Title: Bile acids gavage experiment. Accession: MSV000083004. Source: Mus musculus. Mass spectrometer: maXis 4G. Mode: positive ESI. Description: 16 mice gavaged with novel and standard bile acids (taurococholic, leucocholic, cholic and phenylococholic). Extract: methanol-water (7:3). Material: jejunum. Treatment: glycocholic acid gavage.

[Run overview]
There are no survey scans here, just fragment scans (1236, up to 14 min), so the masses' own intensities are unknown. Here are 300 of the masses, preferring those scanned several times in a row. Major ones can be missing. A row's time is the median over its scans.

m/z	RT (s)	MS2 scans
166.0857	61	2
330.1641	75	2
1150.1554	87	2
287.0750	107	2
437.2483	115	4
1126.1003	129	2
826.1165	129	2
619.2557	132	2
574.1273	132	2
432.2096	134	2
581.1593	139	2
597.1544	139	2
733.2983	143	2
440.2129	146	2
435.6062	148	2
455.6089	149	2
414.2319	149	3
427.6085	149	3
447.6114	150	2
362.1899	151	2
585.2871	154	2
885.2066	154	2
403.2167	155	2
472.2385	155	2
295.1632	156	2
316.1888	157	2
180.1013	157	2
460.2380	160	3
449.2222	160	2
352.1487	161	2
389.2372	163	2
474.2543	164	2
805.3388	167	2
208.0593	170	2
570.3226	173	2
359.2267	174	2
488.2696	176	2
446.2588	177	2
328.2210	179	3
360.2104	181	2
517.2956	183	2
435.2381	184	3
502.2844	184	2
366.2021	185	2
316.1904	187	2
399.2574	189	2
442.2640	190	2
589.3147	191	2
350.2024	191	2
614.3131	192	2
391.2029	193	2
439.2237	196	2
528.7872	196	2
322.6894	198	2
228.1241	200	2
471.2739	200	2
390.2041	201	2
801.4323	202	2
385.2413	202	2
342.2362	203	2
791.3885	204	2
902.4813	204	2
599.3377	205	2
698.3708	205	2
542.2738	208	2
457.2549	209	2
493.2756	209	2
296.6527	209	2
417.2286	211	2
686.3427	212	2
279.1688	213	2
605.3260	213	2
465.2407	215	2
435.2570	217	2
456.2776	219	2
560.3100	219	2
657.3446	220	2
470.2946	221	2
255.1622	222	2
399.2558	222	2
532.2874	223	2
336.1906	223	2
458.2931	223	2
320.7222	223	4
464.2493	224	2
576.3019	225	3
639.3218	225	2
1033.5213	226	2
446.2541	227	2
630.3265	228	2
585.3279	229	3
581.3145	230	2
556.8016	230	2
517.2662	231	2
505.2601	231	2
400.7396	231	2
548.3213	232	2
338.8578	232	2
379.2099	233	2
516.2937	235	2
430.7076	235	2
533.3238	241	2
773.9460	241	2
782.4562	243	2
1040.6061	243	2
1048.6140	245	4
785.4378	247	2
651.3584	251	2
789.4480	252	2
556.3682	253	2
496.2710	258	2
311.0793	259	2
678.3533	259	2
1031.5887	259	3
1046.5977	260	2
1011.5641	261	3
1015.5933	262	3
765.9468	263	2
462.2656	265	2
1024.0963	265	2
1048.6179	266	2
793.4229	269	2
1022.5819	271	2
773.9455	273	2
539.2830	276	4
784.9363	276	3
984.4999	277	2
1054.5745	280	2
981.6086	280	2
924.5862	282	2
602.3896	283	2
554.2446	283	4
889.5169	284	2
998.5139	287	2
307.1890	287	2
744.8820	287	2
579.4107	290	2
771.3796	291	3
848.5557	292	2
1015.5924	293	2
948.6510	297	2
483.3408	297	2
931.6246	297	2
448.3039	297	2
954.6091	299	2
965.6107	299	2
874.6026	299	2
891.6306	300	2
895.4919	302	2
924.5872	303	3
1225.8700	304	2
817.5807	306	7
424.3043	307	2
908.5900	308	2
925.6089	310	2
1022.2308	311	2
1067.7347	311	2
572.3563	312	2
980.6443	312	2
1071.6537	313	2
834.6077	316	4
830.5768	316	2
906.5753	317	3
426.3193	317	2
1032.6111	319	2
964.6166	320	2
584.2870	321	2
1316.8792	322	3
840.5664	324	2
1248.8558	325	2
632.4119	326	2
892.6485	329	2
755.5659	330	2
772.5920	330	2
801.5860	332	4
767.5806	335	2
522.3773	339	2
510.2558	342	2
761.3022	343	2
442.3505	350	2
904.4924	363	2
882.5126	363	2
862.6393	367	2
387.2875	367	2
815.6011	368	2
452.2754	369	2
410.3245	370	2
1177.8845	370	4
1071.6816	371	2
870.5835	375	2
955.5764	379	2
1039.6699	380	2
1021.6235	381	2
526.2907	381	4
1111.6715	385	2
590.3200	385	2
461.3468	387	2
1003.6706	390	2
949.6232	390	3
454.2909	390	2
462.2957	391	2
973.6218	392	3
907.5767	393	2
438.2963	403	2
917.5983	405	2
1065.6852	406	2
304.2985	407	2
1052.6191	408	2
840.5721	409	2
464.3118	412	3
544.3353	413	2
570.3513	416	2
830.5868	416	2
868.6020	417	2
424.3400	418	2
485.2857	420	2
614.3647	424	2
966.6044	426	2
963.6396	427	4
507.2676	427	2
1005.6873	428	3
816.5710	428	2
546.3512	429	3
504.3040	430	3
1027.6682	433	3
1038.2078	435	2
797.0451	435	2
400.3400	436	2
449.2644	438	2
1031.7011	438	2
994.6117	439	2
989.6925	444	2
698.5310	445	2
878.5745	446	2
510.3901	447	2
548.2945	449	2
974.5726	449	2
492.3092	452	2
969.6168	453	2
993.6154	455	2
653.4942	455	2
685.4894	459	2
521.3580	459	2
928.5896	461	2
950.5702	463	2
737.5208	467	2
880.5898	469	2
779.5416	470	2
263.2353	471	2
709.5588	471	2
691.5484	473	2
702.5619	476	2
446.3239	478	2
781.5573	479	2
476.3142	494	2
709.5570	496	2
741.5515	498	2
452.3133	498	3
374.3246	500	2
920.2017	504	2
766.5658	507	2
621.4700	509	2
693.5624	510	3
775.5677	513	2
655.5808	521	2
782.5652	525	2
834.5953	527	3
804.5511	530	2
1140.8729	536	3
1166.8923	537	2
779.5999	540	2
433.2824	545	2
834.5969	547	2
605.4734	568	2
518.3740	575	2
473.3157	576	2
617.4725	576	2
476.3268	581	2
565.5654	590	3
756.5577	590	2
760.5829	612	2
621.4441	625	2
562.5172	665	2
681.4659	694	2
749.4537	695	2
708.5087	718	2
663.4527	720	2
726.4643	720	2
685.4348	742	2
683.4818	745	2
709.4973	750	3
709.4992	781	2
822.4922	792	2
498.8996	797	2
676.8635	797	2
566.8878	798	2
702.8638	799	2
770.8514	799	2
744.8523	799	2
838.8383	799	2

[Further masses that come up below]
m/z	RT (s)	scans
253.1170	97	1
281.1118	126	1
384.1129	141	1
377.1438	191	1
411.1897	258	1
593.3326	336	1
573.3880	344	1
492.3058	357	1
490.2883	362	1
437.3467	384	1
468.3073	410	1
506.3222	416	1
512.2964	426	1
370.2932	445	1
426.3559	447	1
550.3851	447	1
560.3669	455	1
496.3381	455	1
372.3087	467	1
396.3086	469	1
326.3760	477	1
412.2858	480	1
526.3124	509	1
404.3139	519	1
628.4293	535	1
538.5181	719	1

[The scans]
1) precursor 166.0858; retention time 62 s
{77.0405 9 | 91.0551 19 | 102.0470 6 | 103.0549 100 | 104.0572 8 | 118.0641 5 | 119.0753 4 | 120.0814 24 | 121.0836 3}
Formula C9H11NO2, ion [M+H]+. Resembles Phenylalanine (NC(Cc1ccccc1)C(=O)O) but not peak for peak; possibly an isomer.
Fragment ions: m/z 120.0814 C8H10N+ loss of CH2O2; m/z 103.0549 C8H7+ loss of CH5NO2; m/z 91.0551 C7H7+ loss of C2H5NO2

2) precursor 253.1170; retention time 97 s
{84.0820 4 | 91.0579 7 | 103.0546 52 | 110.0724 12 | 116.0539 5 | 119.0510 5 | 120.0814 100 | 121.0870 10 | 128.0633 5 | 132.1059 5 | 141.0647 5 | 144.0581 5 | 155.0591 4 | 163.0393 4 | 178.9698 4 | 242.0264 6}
[M+H]+ of C12H16N2O4; probably H-Phe-Ser-OH, NC(Cc1ccccc1)C(=O)NC(CO)C(=O)O or a near isomer. Class: Carboxylic acids and derivatives.
Fragment ions: m/z 163.0393 C9H7O3+ loss of C3H10N2O; m/z 120.0814 C8H10N+; m/z 103.0546 C8H7+

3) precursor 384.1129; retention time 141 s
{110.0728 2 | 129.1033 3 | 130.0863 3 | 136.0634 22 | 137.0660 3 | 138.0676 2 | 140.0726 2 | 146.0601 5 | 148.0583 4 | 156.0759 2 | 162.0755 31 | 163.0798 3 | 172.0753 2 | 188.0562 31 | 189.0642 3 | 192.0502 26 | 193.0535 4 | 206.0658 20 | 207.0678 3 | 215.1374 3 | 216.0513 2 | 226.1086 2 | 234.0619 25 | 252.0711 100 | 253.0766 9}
Formula C14H17N5O8, ion [M+H]+. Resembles S-N6-succinyladenosine (O=C(O)CC(Nc1ncnc2c1ncn2C1OC(CO)C(O)C1O)C(=O)O) but not peak for peak; possibly an isomer.
Fragment ions: m/z 252.0711 C8H14NO8+; m/z 206.0658 C7H12NO6+; m/z 192.0502 C6H10NO6+; m/z 162.0755 C6H12NO4+; m/z 136.0634 C7H8N2O+•

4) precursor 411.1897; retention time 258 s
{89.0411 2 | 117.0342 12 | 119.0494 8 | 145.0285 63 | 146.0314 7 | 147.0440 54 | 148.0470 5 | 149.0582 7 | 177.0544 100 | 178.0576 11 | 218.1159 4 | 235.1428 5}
Likely COc1cc(C=CC(=O)NCCCCNC(=O)C=Cc2ccc(O)cc2)ccc1O (C23H26N2O5, [M+H]+).
Fragment ions: m/z 235.1428 C13H19N2O2+ from *NCCCCNC(=O)C=Cc1ccc(O)cc1; m/z 177.0544 C10H9O3+ feruloyl acylium; m/z 147.0440 C9H7O2+ coumaroyl acylium; m/z 145.0285 C9H5O2+; m/z 119.0494 C8H7O+ from *C=Cc1ccc(O)cc1; m/z 117.0342 C8H5O+
Structure candidates for C23H26N2O5 [M+H]+, most likely first: COc1cc(C=CC(=O)NCCCCNC(=O)C=Cc2ccc(O)cc2)ccc1O 72%; Coumaroyl feruloylputrescine, COc1cc(C=CC(=O)N(CCCCN)C(=O)C=Cc2ccc(O)cc2)ccc1O 4%; not listed 24%

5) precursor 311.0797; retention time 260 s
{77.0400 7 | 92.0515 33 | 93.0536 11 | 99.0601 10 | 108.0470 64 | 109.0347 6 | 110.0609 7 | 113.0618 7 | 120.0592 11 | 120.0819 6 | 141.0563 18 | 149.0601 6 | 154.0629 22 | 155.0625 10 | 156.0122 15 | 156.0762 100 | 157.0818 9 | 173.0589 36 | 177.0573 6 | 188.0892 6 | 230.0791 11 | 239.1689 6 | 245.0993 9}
[M+H]+ of C12H14N4O4S. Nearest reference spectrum Sulfadimethoxine, COc1cc(NS(=O)(=O)c2ccc(N)cc2)nc(OC)n1; the fit is partial, so an isomer is as likely.
Fragment ions: m/z 230.0791 C11H10N4O2+•; m/z 156.0762 C6H10N3O2+; m/z 156.0122 C6H6NO2S+; m/z 154.0629 C8H10O3+•; m/z 110.0609 C6H8NO+; m/z 108.0470 C3H10NOS+

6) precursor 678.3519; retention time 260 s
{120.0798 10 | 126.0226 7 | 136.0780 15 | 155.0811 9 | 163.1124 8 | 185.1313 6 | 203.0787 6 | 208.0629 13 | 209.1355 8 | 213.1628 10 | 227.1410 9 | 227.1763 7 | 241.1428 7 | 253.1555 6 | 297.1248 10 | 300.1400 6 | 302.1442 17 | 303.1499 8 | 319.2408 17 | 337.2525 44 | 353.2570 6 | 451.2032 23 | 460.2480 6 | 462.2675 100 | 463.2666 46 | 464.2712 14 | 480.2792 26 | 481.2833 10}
Tentatively CC(CCC(=O)NCCS(=O)(=O)O)C1CCC2C3C(O)CC4CC(OC5OC(CO)C(O)C(O)C5O)CCC4(C)C3CC(O)C12C or a related isomer (C32H55NO12S, [M+H]+).
Fragment ions: m/z 463.2666 C26H39O7+; m/z 462.2675 C22H40NO9+; m/z 451.2032 C19H33NO11+•; m/z 337.2525 C24H33O+; m/z 319.2408 C24H31+; m/z 302.1442 C10H24NO9+; m/z 300.1400 C21H18NO+; m/z 241.1428 C13H21O4+; m/z 213.1628 C16H21+; m/z 209.1355 C13H21S+; m/z 208.0629 C7H14NO4S+; m/z 163.1124 C11H15O+; m/z 126.0226 C2H8NO3S+
Structure candidates for C32H55NO12S [M+H]+, most likely first: CC(CCC(=O)NCCS(=O)(=O)O)C1CCC2C3C(O)CC4CC(OC5OC(CO)C(O)C(O)C5O)CCC4(C)C3CC(O)C12C 43%; not listed 57%

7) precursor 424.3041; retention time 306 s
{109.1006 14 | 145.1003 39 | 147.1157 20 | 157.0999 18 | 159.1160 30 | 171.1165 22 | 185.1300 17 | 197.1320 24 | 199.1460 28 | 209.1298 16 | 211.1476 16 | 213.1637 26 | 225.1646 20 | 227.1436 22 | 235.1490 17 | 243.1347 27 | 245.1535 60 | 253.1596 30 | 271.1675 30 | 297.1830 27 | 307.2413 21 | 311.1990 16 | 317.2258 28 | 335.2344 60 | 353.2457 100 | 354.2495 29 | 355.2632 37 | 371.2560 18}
[M+NH4]+ of C24H38O5; best candidate, uncertain: 7-Ketodeoxycholic acid, CC(CCC(=O)O)C1CCC2C3C(=O)CC4CC(O)CCC4(C)C3CC(O)C12C.

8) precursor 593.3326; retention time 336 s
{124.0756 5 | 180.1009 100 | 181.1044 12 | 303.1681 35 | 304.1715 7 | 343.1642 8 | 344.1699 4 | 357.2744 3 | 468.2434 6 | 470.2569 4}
[M+H]+ of C33H44N4O6; best candidate, uncertain: Urobilinogen, CCC1=C(C)C(Cc2[nH]c(Cc3[nH]c(CC4NC(=O)C(C)=C4CC)c(C)c3CCC(=O)O)c(CCC(=O)O)c2C)NC1=O. Class: Tetrapyrroles and derivatives.
Fragment ions: m/z 343.1642 C19H23N2O4+; m/z 180.1009 C8H12N4O+•; m/z 124.0756 C7H10NO+
Structure candidates for C33H44N4O6 [M+H]+, most likely first: Urobilinogen, CCC1=C(C)C(Cc2[nH]c(Cc3[nH]c(CC4NC(=O)C(C)=C4CC)c(C)c3CCC(=O)O)c(CCC(=O)O)c2C)NC1=O 65%; CCC1=C(C)C(Cc2[nH]c(Cc3[nH]c(CC4NC(=O)C(CC)=C4C)c(C)c3CCC(=O)O)c(CCC(=O)O)c2C)NC1=O 6%; not listed 29%

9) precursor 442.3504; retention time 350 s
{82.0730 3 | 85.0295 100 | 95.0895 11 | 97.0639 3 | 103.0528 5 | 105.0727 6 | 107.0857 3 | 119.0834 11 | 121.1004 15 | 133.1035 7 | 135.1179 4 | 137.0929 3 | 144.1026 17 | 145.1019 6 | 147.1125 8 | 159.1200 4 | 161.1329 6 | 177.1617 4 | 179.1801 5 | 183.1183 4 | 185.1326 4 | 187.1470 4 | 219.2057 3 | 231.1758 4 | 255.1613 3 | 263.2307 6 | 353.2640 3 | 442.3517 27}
Lipid: CAR 18:1;O (C25H47NO5, [M+H]+).
Fragment ions: m/z 442.3517 C25H48NO5+ (precursor); m/z 231.1758 C16H23O+; m/z 179.1801 C13H23+; m/z 161.1329 C12H17+; m/z 145.1019 C11H13+; m/z 144.1026 C7H14NO2+; m/z 135.1179 C10H15+; m/z 121.1004 C9H13+

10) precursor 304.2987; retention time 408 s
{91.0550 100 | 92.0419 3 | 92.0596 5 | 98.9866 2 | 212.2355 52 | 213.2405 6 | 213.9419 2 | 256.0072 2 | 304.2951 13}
[M]+ of C21H38N; probably Benzododecinium, CCCCCCCCCCCC[N+](C)(C)Cc1ccccc1 or a near isomer. A better scan would help confirm this.
Fragment ions: m/z 91.0550 C7H7+

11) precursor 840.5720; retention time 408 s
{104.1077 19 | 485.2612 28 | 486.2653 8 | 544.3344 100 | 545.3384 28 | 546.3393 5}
A weak lead: PC 36:2;O2, C44H84NO10P, [M+Na]+. Another ion of the same compound would help confirm this.
Fragment ions: m/z 104.1077 C5H14NO+

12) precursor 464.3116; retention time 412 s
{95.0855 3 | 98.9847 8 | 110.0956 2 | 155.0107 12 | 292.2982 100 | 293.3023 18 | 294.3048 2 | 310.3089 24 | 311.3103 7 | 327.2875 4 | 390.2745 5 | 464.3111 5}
[M+H]+ of LPE O-18:2, C23H46NO6P; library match, given at the level the spectrum supports.
Fragment ions: m/z 464.3111 C23H47NO6P+ (precursor); m/z 310.3089 C20H40NO+; m/z 155.0107 C3H8O5P+

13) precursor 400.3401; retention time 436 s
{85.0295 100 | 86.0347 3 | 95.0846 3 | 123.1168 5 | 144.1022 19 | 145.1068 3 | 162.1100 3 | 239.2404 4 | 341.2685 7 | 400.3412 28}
Fragments are those of a acylcarnitine. Mass fits CAR 16:0, C23H45NO4, as [M+H]+.
Fragment ions: m/z 400.3412 C23H46NO4+ (precursor); m/z 341.2685 C20H37O4+ loss of C3H9N; m/z 144.1022 C7H14NO2+; m/z 123.1168 C9H15+

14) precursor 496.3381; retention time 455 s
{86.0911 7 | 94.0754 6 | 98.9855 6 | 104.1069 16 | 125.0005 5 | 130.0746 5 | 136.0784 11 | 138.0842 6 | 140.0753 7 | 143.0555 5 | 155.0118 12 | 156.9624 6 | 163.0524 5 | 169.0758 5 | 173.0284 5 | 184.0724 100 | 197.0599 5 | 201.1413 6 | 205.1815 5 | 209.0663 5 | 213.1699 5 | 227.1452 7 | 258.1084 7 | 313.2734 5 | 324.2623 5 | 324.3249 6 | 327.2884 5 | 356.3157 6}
Fragments are those of a lysophosphatidylcholine. Mass fits LPC 16:0, C24H50NO7P, as [M+H]+.
Fragment ions: m/z 356.3157 C21H42NO3+; m/z 327.2884 C20H39O3+; m/z 324.3249 C21H42NO+; m/z 313.2734 C19H37O3+; m/z 184.0724 C5H15NO4P+; m/z 163.0524 C6H12O3P+; m/z 125.0005 C2H6O4P+; m/z 104.1069 C5H14NO+

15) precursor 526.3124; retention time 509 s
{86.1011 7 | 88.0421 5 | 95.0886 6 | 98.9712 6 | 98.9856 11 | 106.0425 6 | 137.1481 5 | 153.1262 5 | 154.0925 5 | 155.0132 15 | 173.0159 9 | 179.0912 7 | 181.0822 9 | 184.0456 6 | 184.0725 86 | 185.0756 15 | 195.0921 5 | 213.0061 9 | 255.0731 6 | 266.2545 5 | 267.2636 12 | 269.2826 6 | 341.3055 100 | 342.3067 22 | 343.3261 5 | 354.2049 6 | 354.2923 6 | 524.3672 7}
A weak lead: LPS 18:0, C24H48NO9P, [M+H]+.
Fragment ions: m/z 354.2049 C15H33NO6P+; m/z 341.3055 C21H41O3+; m/z 269.2826 C18H37O+; m/z 184.0725 C5H15NO4P+; m/z 179.0912 C7H15O5+

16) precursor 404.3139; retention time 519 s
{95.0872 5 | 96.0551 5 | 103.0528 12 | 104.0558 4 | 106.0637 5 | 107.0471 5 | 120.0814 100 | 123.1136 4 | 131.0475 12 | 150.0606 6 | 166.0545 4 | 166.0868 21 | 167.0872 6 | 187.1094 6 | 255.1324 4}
Tentatively Phe-C16:0, CCCCCCCCCCCCCCCC(=O)NC(Cc1ccccc1)C(=O)O or a related isomer (C25H41NO3, [M+H]+). A better scan would help confirm this.
Fragment ions: m/z 166.0868 C9H12NO2+; m/z 120.0814 C8H10N+
Structure candidates for C25H41NO3 [M+H]+, most likely first: Phe-C16:0, CCCCCCCCCCCCCCCC(=O)NC(Cc1ccccc1)C(=O)O 30%; not listed 70%

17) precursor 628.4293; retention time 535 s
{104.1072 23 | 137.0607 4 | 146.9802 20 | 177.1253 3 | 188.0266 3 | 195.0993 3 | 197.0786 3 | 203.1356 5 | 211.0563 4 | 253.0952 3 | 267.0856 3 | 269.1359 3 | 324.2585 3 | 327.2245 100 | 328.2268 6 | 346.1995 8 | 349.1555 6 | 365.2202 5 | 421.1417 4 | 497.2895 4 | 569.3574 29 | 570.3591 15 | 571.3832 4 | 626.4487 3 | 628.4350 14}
Probably LPC 24:1, C32H64NO7P, as [M+Na]+.
Fragment ions: m/z 628.4350 C32H64NNaO7P+ (precursor); m/z 569.3574 C29H55NaO7P+ loss of C3H9N; m/z 365.2202 C19H35NaO3P+; m/z 346.1995 C13H33NO7P+; m/z 137.0607 C8H9O2+; m/z 104.1072 C5H14NO+

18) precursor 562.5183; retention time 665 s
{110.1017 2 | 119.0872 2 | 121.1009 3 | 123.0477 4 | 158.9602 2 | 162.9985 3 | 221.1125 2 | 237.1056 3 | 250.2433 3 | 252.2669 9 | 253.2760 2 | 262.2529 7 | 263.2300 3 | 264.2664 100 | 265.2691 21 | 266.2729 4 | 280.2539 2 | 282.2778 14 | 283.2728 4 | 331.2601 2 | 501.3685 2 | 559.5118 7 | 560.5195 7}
[M+H]+ of Cer 18:1;O2/18:2, C36H67NO3 (rule-based lipid annotation).
Fragment ions: m/z 282.2778 C18H36NO+; m/z 262.2529 C18H32N+

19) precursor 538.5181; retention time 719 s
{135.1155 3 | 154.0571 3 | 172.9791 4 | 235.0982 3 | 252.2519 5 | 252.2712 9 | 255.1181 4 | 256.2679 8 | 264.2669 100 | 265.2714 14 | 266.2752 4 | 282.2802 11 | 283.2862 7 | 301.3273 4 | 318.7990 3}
The fragments point to ceramide: Cer 18:1;O2/16:0, C34H67NO3, [M+H]+.
Fragment ions: m/z 282.2802 C18H36NO+

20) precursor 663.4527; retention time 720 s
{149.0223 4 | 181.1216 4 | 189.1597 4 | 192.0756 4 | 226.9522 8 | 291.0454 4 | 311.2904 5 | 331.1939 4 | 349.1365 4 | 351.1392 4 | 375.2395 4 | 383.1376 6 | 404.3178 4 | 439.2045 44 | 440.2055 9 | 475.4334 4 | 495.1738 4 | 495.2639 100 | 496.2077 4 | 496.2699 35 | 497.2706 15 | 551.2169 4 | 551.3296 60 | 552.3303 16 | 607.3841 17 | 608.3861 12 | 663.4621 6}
Likely Tris(2,4-di-tert-butylphenyl)phosphate, CC(C)(C)c1ccc(OP(=O)(Oc2ccc(C(C)(C)C)cc2C(C)(C)C)Oc2ccc(C(C)(C)C)cc2C(C)(C)C)c(C(C)(C)C)c1 (C42H63O4P, [M+H]+). Class: Organic phosphoric acids and derivatives.
Fragment ions: m/z 551.3296 C34H48O4P+; m/z 495.2639 C30H40O4P+; m/z 439.2045 C26H32O4P+
Structure candidates for C42H63O4P [M+H]+, most likely first: Tris(2,4-di-tert-butylphenyl)phosphate, CC(C)(C)c1ccc(OP(=O)(Oc2ccc(C(C)(C)C)cc2C(C)(C)C)Oc2ccc(C(C)(C)C)cc2C(C)(C)C)c(C(C)(C)C)c1 82%; not listed 18%

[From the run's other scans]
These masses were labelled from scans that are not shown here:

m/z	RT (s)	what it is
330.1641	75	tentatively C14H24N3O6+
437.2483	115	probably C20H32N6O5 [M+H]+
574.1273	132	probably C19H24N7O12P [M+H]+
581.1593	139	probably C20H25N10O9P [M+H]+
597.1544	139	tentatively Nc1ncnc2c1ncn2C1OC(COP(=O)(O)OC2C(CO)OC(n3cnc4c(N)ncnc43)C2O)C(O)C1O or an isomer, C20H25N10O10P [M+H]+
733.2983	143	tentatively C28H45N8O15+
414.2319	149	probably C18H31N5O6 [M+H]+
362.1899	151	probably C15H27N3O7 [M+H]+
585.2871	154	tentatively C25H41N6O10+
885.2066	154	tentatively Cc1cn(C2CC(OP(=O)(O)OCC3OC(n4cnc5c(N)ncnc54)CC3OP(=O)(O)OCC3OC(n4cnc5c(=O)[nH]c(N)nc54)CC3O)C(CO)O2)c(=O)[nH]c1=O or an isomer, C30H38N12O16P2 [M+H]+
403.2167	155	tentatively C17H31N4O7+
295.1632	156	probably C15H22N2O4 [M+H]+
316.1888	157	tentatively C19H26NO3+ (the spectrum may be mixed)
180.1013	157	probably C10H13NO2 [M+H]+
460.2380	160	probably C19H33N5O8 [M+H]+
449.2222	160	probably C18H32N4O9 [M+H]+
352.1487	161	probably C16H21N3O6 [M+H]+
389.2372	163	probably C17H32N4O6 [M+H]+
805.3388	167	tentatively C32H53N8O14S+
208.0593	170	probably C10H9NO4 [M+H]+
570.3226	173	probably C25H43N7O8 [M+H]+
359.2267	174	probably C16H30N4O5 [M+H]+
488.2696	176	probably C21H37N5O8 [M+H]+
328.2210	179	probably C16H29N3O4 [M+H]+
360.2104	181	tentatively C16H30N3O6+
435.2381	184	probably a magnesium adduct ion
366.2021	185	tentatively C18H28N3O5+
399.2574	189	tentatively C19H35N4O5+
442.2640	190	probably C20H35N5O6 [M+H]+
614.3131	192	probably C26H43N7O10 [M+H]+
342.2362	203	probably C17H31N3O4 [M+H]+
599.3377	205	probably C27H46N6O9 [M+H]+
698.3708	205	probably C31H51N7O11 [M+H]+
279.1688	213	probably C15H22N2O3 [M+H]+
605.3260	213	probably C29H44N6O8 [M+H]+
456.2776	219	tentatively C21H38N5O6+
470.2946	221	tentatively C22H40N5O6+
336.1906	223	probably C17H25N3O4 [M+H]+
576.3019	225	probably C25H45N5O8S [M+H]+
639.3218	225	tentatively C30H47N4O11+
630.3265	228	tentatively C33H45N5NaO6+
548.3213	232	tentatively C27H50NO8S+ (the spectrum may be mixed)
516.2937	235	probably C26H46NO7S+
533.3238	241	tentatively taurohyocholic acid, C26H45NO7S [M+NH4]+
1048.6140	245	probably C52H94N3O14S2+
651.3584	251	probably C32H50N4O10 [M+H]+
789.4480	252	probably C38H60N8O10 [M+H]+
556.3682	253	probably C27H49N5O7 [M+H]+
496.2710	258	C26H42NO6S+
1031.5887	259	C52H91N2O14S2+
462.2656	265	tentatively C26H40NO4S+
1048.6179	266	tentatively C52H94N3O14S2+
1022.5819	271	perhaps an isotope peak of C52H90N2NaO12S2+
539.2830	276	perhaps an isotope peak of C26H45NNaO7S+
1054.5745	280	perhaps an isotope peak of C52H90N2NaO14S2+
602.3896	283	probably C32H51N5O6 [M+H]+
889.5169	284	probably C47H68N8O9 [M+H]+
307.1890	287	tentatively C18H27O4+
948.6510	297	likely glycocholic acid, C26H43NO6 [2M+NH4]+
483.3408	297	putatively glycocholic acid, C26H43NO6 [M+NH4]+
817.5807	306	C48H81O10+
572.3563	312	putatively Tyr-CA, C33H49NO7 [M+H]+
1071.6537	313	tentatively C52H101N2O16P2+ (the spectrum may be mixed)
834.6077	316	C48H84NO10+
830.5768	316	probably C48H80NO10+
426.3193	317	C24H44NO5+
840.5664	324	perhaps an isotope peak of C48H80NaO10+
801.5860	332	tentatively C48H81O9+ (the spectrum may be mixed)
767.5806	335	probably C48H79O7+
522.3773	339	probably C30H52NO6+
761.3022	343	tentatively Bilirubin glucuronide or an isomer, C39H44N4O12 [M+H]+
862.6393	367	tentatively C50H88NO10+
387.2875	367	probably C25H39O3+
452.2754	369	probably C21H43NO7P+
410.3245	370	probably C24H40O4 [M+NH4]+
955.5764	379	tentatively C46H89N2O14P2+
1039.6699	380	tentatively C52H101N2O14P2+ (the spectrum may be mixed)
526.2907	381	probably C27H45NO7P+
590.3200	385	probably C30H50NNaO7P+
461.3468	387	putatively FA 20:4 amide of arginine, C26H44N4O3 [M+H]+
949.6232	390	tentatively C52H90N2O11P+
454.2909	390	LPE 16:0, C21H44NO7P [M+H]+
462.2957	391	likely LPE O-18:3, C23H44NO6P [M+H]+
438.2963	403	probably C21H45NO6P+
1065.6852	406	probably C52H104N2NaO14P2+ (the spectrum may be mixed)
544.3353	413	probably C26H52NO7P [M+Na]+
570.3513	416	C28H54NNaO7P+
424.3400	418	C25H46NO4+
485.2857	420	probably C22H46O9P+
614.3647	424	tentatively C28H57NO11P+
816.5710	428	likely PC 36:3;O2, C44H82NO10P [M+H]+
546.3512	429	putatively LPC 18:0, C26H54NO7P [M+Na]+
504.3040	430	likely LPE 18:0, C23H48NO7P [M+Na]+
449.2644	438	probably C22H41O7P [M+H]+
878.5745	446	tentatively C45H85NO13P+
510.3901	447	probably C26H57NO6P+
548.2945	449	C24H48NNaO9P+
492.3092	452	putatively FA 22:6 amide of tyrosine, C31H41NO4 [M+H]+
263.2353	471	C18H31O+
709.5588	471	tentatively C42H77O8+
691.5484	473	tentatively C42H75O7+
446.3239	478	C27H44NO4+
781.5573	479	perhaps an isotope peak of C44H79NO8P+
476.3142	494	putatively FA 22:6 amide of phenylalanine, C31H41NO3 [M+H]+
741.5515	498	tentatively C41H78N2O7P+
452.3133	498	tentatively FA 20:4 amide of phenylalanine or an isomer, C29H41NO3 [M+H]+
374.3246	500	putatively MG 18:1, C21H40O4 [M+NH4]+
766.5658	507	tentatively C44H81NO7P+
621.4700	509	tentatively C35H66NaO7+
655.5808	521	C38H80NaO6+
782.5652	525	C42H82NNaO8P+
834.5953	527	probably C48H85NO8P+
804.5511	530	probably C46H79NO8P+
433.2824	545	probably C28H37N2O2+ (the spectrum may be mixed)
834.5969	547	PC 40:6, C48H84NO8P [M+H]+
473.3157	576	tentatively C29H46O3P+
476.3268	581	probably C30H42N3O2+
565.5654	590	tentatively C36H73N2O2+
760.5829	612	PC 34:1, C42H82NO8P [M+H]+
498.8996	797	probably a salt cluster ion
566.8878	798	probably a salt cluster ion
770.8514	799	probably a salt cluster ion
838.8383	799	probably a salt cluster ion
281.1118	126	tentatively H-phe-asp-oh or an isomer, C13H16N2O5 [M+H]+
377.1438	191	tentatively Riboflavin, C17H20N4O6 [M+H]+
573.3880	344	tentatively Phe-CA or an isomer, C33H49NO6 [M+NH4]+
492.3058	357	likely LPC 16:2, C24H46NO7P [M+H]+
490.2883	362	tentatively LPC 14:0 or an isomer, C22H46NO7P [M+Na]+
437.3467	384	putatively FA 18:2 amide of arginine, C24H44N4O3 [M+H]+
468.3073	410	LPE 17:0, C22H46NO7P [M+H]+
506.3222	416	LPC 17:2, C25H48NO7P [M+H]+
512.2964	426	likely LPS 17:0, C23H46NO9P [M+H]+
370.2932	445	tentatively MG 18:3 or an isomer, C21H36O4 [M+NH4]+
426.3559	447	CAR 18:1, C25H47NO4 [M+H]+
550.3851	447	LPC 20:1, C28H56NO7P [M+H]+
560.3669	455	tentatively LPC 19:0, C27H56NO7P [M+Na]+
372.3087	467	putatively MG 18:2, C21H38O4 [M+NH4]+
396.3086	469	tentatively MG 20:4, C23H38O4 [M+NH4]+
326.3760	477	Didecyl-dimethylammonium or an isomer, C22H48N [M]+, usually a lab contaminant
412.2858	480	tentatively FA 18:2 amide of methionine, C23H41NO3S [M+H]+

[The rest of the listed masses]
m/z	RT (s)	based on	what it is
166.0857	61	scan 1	tentatively Phenylalanine or an isomer, C9H11NO2 [M+H]+
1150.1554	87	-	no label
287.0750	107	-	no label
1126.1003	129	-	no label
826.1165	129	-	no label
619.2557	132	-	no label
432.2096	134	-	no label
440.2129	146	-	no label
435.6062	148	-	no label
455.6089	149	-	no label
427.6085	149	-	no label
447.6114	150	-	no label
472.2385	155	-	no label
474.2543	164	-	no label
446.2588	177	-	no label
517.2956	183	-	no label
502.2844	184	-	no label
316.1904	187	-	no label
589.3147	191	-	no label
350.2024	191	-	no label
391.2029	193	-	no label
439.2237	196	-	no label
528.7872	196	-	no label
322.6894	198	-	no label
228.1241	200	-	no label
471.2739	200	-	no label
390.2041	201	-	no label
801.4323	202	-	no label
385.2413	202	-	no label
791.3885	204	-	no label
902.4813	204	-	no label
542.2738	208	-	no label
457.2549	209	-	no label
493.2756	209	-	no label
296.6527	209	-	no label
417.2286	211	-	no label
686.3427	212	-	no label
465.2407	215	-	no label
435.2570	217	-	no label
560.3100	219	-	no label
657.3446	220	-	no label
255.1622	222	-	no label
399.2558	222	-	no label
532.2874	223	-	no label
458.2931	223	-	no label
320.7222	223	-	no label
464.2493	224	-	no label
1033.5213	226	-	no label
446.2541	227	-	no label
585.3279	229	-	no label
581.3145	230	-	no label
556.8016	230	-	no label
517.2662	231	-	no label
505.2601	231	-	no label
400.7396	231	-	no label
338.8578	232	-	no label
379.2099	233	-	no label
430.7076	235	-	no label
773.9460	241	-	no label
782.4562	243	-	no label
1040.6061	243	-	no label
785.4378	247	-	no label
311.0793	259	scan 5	tentatively Sulfadimethoxine or an isomer, C12H14N4O4S [M+H]+, often an added standard
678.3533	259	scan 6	tentatively CC(CCC(=O)NCCS(=O)(=O)O)C1CCC2C3C(O)CC4CC(OC5OC(CO)C(O)C(O)C5O)CCC4(C)C3CC(O)C12C or an isomer, C32H55NO12S [M+H]+
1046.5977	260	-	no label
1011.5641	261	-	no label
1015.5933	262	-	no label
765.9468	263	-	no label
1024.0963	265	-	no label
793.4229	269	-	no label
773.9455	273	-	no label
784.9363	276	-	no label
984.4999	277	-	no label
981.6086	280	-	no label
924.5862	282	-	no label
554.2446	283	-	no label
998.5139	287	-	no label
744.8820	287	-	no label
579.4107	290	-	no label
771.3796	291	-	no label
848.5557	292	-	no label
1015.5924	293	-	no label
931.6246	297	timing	probably [2M+H]+ of the molecule that gives 483.3408 (putatively glycocholic acid)
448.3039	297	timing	probably [M+H-H2O]+ of the molecule that gives 483.3408 (putatively glycocholic acid)
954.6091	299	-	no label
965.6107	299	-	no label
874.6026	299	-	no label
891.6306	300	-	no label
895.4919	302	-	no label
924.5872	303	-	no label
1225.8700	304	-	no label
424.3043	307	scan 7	tentatively 7-Ketodeoxycholic acid, C24H38O5 [M+NH4]+
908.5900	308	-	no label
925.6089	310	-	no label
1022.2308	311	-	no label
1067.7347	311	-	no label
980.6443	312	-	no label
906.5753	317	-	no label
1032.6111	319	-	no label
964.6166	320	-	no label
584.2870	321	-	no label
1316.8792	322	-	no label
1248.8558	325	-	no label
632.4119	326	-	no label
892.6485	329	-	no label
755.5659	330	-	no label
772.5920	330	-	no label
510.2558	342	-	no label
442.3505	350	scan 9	CAR 18:1;O, C25H47NO5 [M+H]+
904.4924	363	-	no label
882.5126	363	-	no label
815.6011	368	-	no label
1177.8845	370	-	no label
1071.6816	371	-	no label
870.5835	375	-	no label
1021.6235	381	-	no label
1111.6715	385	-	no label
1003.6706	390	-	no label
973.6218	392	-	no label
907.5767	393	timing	probably [2M+H]+ of the molecule that gives 454.2909 (LPE 16:0)
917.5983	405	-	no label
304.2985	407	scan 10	likely Benzododecinium or an isomer, C21H38N [M]+, usually a lab contaminant
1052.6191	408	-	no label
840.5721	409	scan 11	tentatively PC 36:2;O2, C44H84NO10P [M+Na]+
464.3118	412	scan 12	putatively LPE O-18:2, C23H46NO6P [M+H]+
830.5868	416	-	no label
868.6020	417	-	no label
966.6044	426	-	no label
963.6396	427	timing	probably [2M+H]+ of the molecule that gives 504.3040 (likely LPE 18:0)
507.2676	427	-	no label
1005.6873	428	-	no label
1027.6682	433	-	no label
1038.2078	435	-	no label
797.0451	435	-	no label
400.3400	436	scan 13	CAR 16:0, C23H45NO4 [M+H]+
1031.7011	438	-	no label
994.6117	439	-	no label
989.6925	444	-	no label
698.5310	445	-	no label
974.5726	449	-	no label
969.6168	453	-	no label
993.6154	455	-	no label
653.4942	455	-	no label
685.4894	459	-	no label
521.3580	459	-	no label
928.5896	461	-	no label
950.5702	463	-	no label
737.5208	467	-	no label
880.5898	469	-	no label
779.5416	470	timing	probably [2M+Na]+ of the molecule that gives 396.3086 (tentatively MG 20:4)
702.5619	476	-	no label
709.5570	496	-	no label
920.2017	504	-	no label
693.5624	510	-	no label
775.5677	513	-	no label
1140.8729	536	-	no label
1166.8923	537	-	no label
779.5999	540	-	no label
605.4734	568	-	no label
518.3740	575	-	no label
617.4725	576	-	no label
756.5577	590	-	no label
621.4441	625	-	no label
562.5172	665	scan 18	Cer 18:1;O2/18:2, C36H67NO3 [M+H]+
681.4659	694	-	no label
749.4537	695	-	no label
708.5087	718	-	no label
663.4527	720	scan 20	likely Tris(2,4-di-tert-butylphenyl)phosphate, C42H63O4P [M+H]+, usually a lab contaminant
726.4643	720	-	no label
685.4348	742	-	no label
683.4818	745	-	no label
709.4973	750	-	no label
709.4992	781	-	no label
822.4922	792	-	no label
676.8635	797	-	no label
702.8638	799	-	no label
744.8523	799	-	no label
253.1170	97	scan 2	likely H-Phe-Ser-OH or an isomer, C12H16N2O4 [M+H]+
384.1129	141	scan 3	tentatively S-N6-succinyladenosine or an isomer, C14H17N5O8 [M+H]+
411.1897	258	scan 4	likely COc1cc(C=CC(=O)NCCCCNC(=O)C=Cc2ccc(O)cc2)ccc1O, C23H26N2O5 [M+H]+
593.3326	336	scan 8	tentatively Urobilinogen, C33H44N4O6 [M+H]+
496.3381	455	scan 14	LPC 16:0, C24H50NO7P [M+H]+
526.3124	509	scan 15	tentatively LPS 18:0, C24H48NO9P [M+H]+
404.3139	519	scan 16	tentatively Phe-C16:0 or an isomer, C25H41NO3 [M+H]+
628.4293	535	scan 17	likely LPC 24:1, C32H64NO7P [M+Na]+
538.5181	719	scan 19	Cer 18:1;O2/16:0, C34H67NO3 [M+H]+

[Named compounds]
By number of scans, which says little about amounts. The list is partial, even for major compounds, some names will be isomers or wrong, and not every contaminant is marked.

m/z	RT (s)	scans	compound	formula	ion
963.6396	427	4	likely LPE 18:0	C23H48NO7P	probably [2M+H]+
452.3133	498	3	tentatively FA 20:4 amide of phenylalanine or an isomer	C29H41NO3	[M+H]+
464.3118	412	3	putatively LPE O-18:2	C23H46NO6P	[M+H]+
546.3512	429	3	putatively LPC 18:0	C26H54NO7P	[M+Na]+
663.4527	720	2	likely Tris(2,4-di-tert-butylphenyl)phosphate, usually a lab contaminant	C42H63O4P	[M+H]+
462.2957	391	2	likely LPE O-18:3	C23H44NO6P	[M+H]+
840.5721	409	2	tentatively PC 36:2;O2	C44H84NO10P	[M+Na]+
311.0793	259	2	tentatively Sulfadimethoxine or an isomer, often an added standard	C12H14N4O4S	[M+H]+
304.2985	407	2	likely Benzododecinium or an isomer, usually a lab contaminant	C21H38N	[M]+
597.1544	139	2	tentatively Nc1ncnc2c1ncn2C1OC(COP(=O)(O)OC2C(CO)OC(n3cnc4c(N)ncnc43)C2O)C(O)C1O or an isomer	C20H25N10O10P	[M+H]+
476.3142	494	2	putatively FA 22:6 amide of phenylalanine	C31H41NO3	[M+H]+
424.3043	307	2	tentatively 7-Ketodeoxycholic acid	C24H38O5	[M+NH4]+
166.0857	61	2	tentatively Phenylalanine or an isomer	C9H11NO2	[M+H]+
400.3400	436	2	CAR 16:0	C23H45NO4	[M+H]+
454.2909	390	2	LPE 16:0	C21H44NO7P	[M+H]+
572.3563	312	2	putatively Tyr-CA	C33H49NO7	[M+H]+
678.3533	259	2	tentatively CC(CCC(=O)NCCS(=O)(=O)O)C1CCC2C3C(O)CC4CC(OC5OC(CO)C(O)C(O)C5O)CCC4(C)C3CC(O)C12C or an isomer	C32H55NO12S	[M+H]+
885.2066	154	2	tentatively Cc1cn(C2CC(OP(=O)(O)OCC3OC(n4cnc5c(N)ncnc54)CC3OP(=O)(O)OCC3OC(n4cnc5c(=O)[nH]c(N)nc54)CC3O)C(CO)O2)c(=O)[nH]c1=O or an isomer	C30H38N12O16P2	[M+H]+
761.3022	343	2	tentatively Bilirubin glucuronide or an isomer	C39H44N4O12	[M+H]+
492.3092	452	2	putatively FA 22:6 amide of tyrosine	C31H41NO4	[M+H]+
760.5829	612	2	PC 34:1	C42H82NO8P	[M+H]+
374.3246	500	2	putatively MG 18:1	C21H40O4	[M+NH4]+
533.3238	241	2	tentatively taurohyocholic acid	C26H45NO7S	[M+NH4]+
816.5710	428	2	likely PC 36:3;O2	C44H82NO10P	[M+H]+
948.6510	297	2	likely glycocholic acid	C26H43NO6	[2M+NH4]+
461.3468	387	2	putatively FA 20:4 amide of arginine	C26H44N4O3	[M+H]+
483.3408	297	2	putatively glycocholic acid	C26H43NO6	[M+NH4]+
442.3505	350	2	CAR 18:1;O	C25H47NO5	[M+H]+
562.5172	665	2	Cer 18:1;O2/18:2	C36H67NO3	[M+H]+
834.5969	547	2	PC 40:6	C48H84NO8P	[M+H]+
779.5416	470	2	tentatively MG 20:4	C23H38O4	probably [2M+Na]+
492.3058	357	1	likely LPC 16:2	C24H46NO7P	[M+H]+
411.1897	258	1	likely COc1cc(C=CC(=O)NCCCCNC(=O)C=Cc2ccc(O)cc2)ccc1O	C23H26N2O5	[M+H]+
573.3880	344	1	tentatively Phe-CA or an isomer	C33H49NO6	[M+NH4]+
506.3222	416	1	LPC 17:2	C25H48NO7P	[M+H]+
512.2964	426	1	likely LPS 17:0	C23H46NO9P	[M+H]+
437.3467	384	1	putatively FA 18:2 amide of arginine	C24H44N4O3	[M+H]+
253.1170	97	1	likely H-Phe-Ser-OH or an isomer	C12H16N2O4	[M+H]+
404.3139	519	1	tentatively Phe-C16:0 or an isomer	C25H41NO3	[M+H]+
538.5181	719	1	Cer 18:1;O2/16:0	C34H67NO3	[M+H]+
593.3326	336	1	tentatively Urobilinogen	C33H44N4O6	[M+H]+
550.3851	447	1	LPC 20:1	C28H56NO7P	[M+H]+
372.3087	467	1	putatively MG 18:2	C21H38O4	[M+NH4]+
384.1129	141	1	tentatively S-N6-succinyladenosine or an isomer	C14H17N5O8	[M+H]+
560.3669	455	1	tentatively LPC 19:0	C27H56NO7P	[M+Na]+
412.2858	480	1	tentatively FA 18:2 amide of methionine	C23H41NO3S	[M+H]+
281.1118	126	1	tentatively H-phe-asp-oh or an isomer	C13H16N2O5	[M+H]+
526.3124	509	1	tentatively LPS 18:0	C24H48NO9P	[M+H]+
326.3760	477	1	Didecyl-dimethylammonium or an isomer, usually a lab contaminant	C22H48N	[M]+
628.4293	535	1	likely LPC 24:1	C32H64NO7P	[M+Na]+
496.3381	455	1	LPC 16:0	C24H50NO7P	[M+H]+
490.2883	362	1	tentatively LPC 14:0 or an isomer	C22H46NO7P	[M+Na]+
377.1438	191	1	tentatively Riboflavin	C17H20N4O6	[M+H]+
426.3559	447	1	CAR 18:1	C25H47NO4	[M+H]+
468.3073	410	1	LPE 17:0	C22H46NO7P	[M+H]+
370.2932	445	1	tentatively MG 18:3 or an isomer	C21H36O4	[M+NH4]+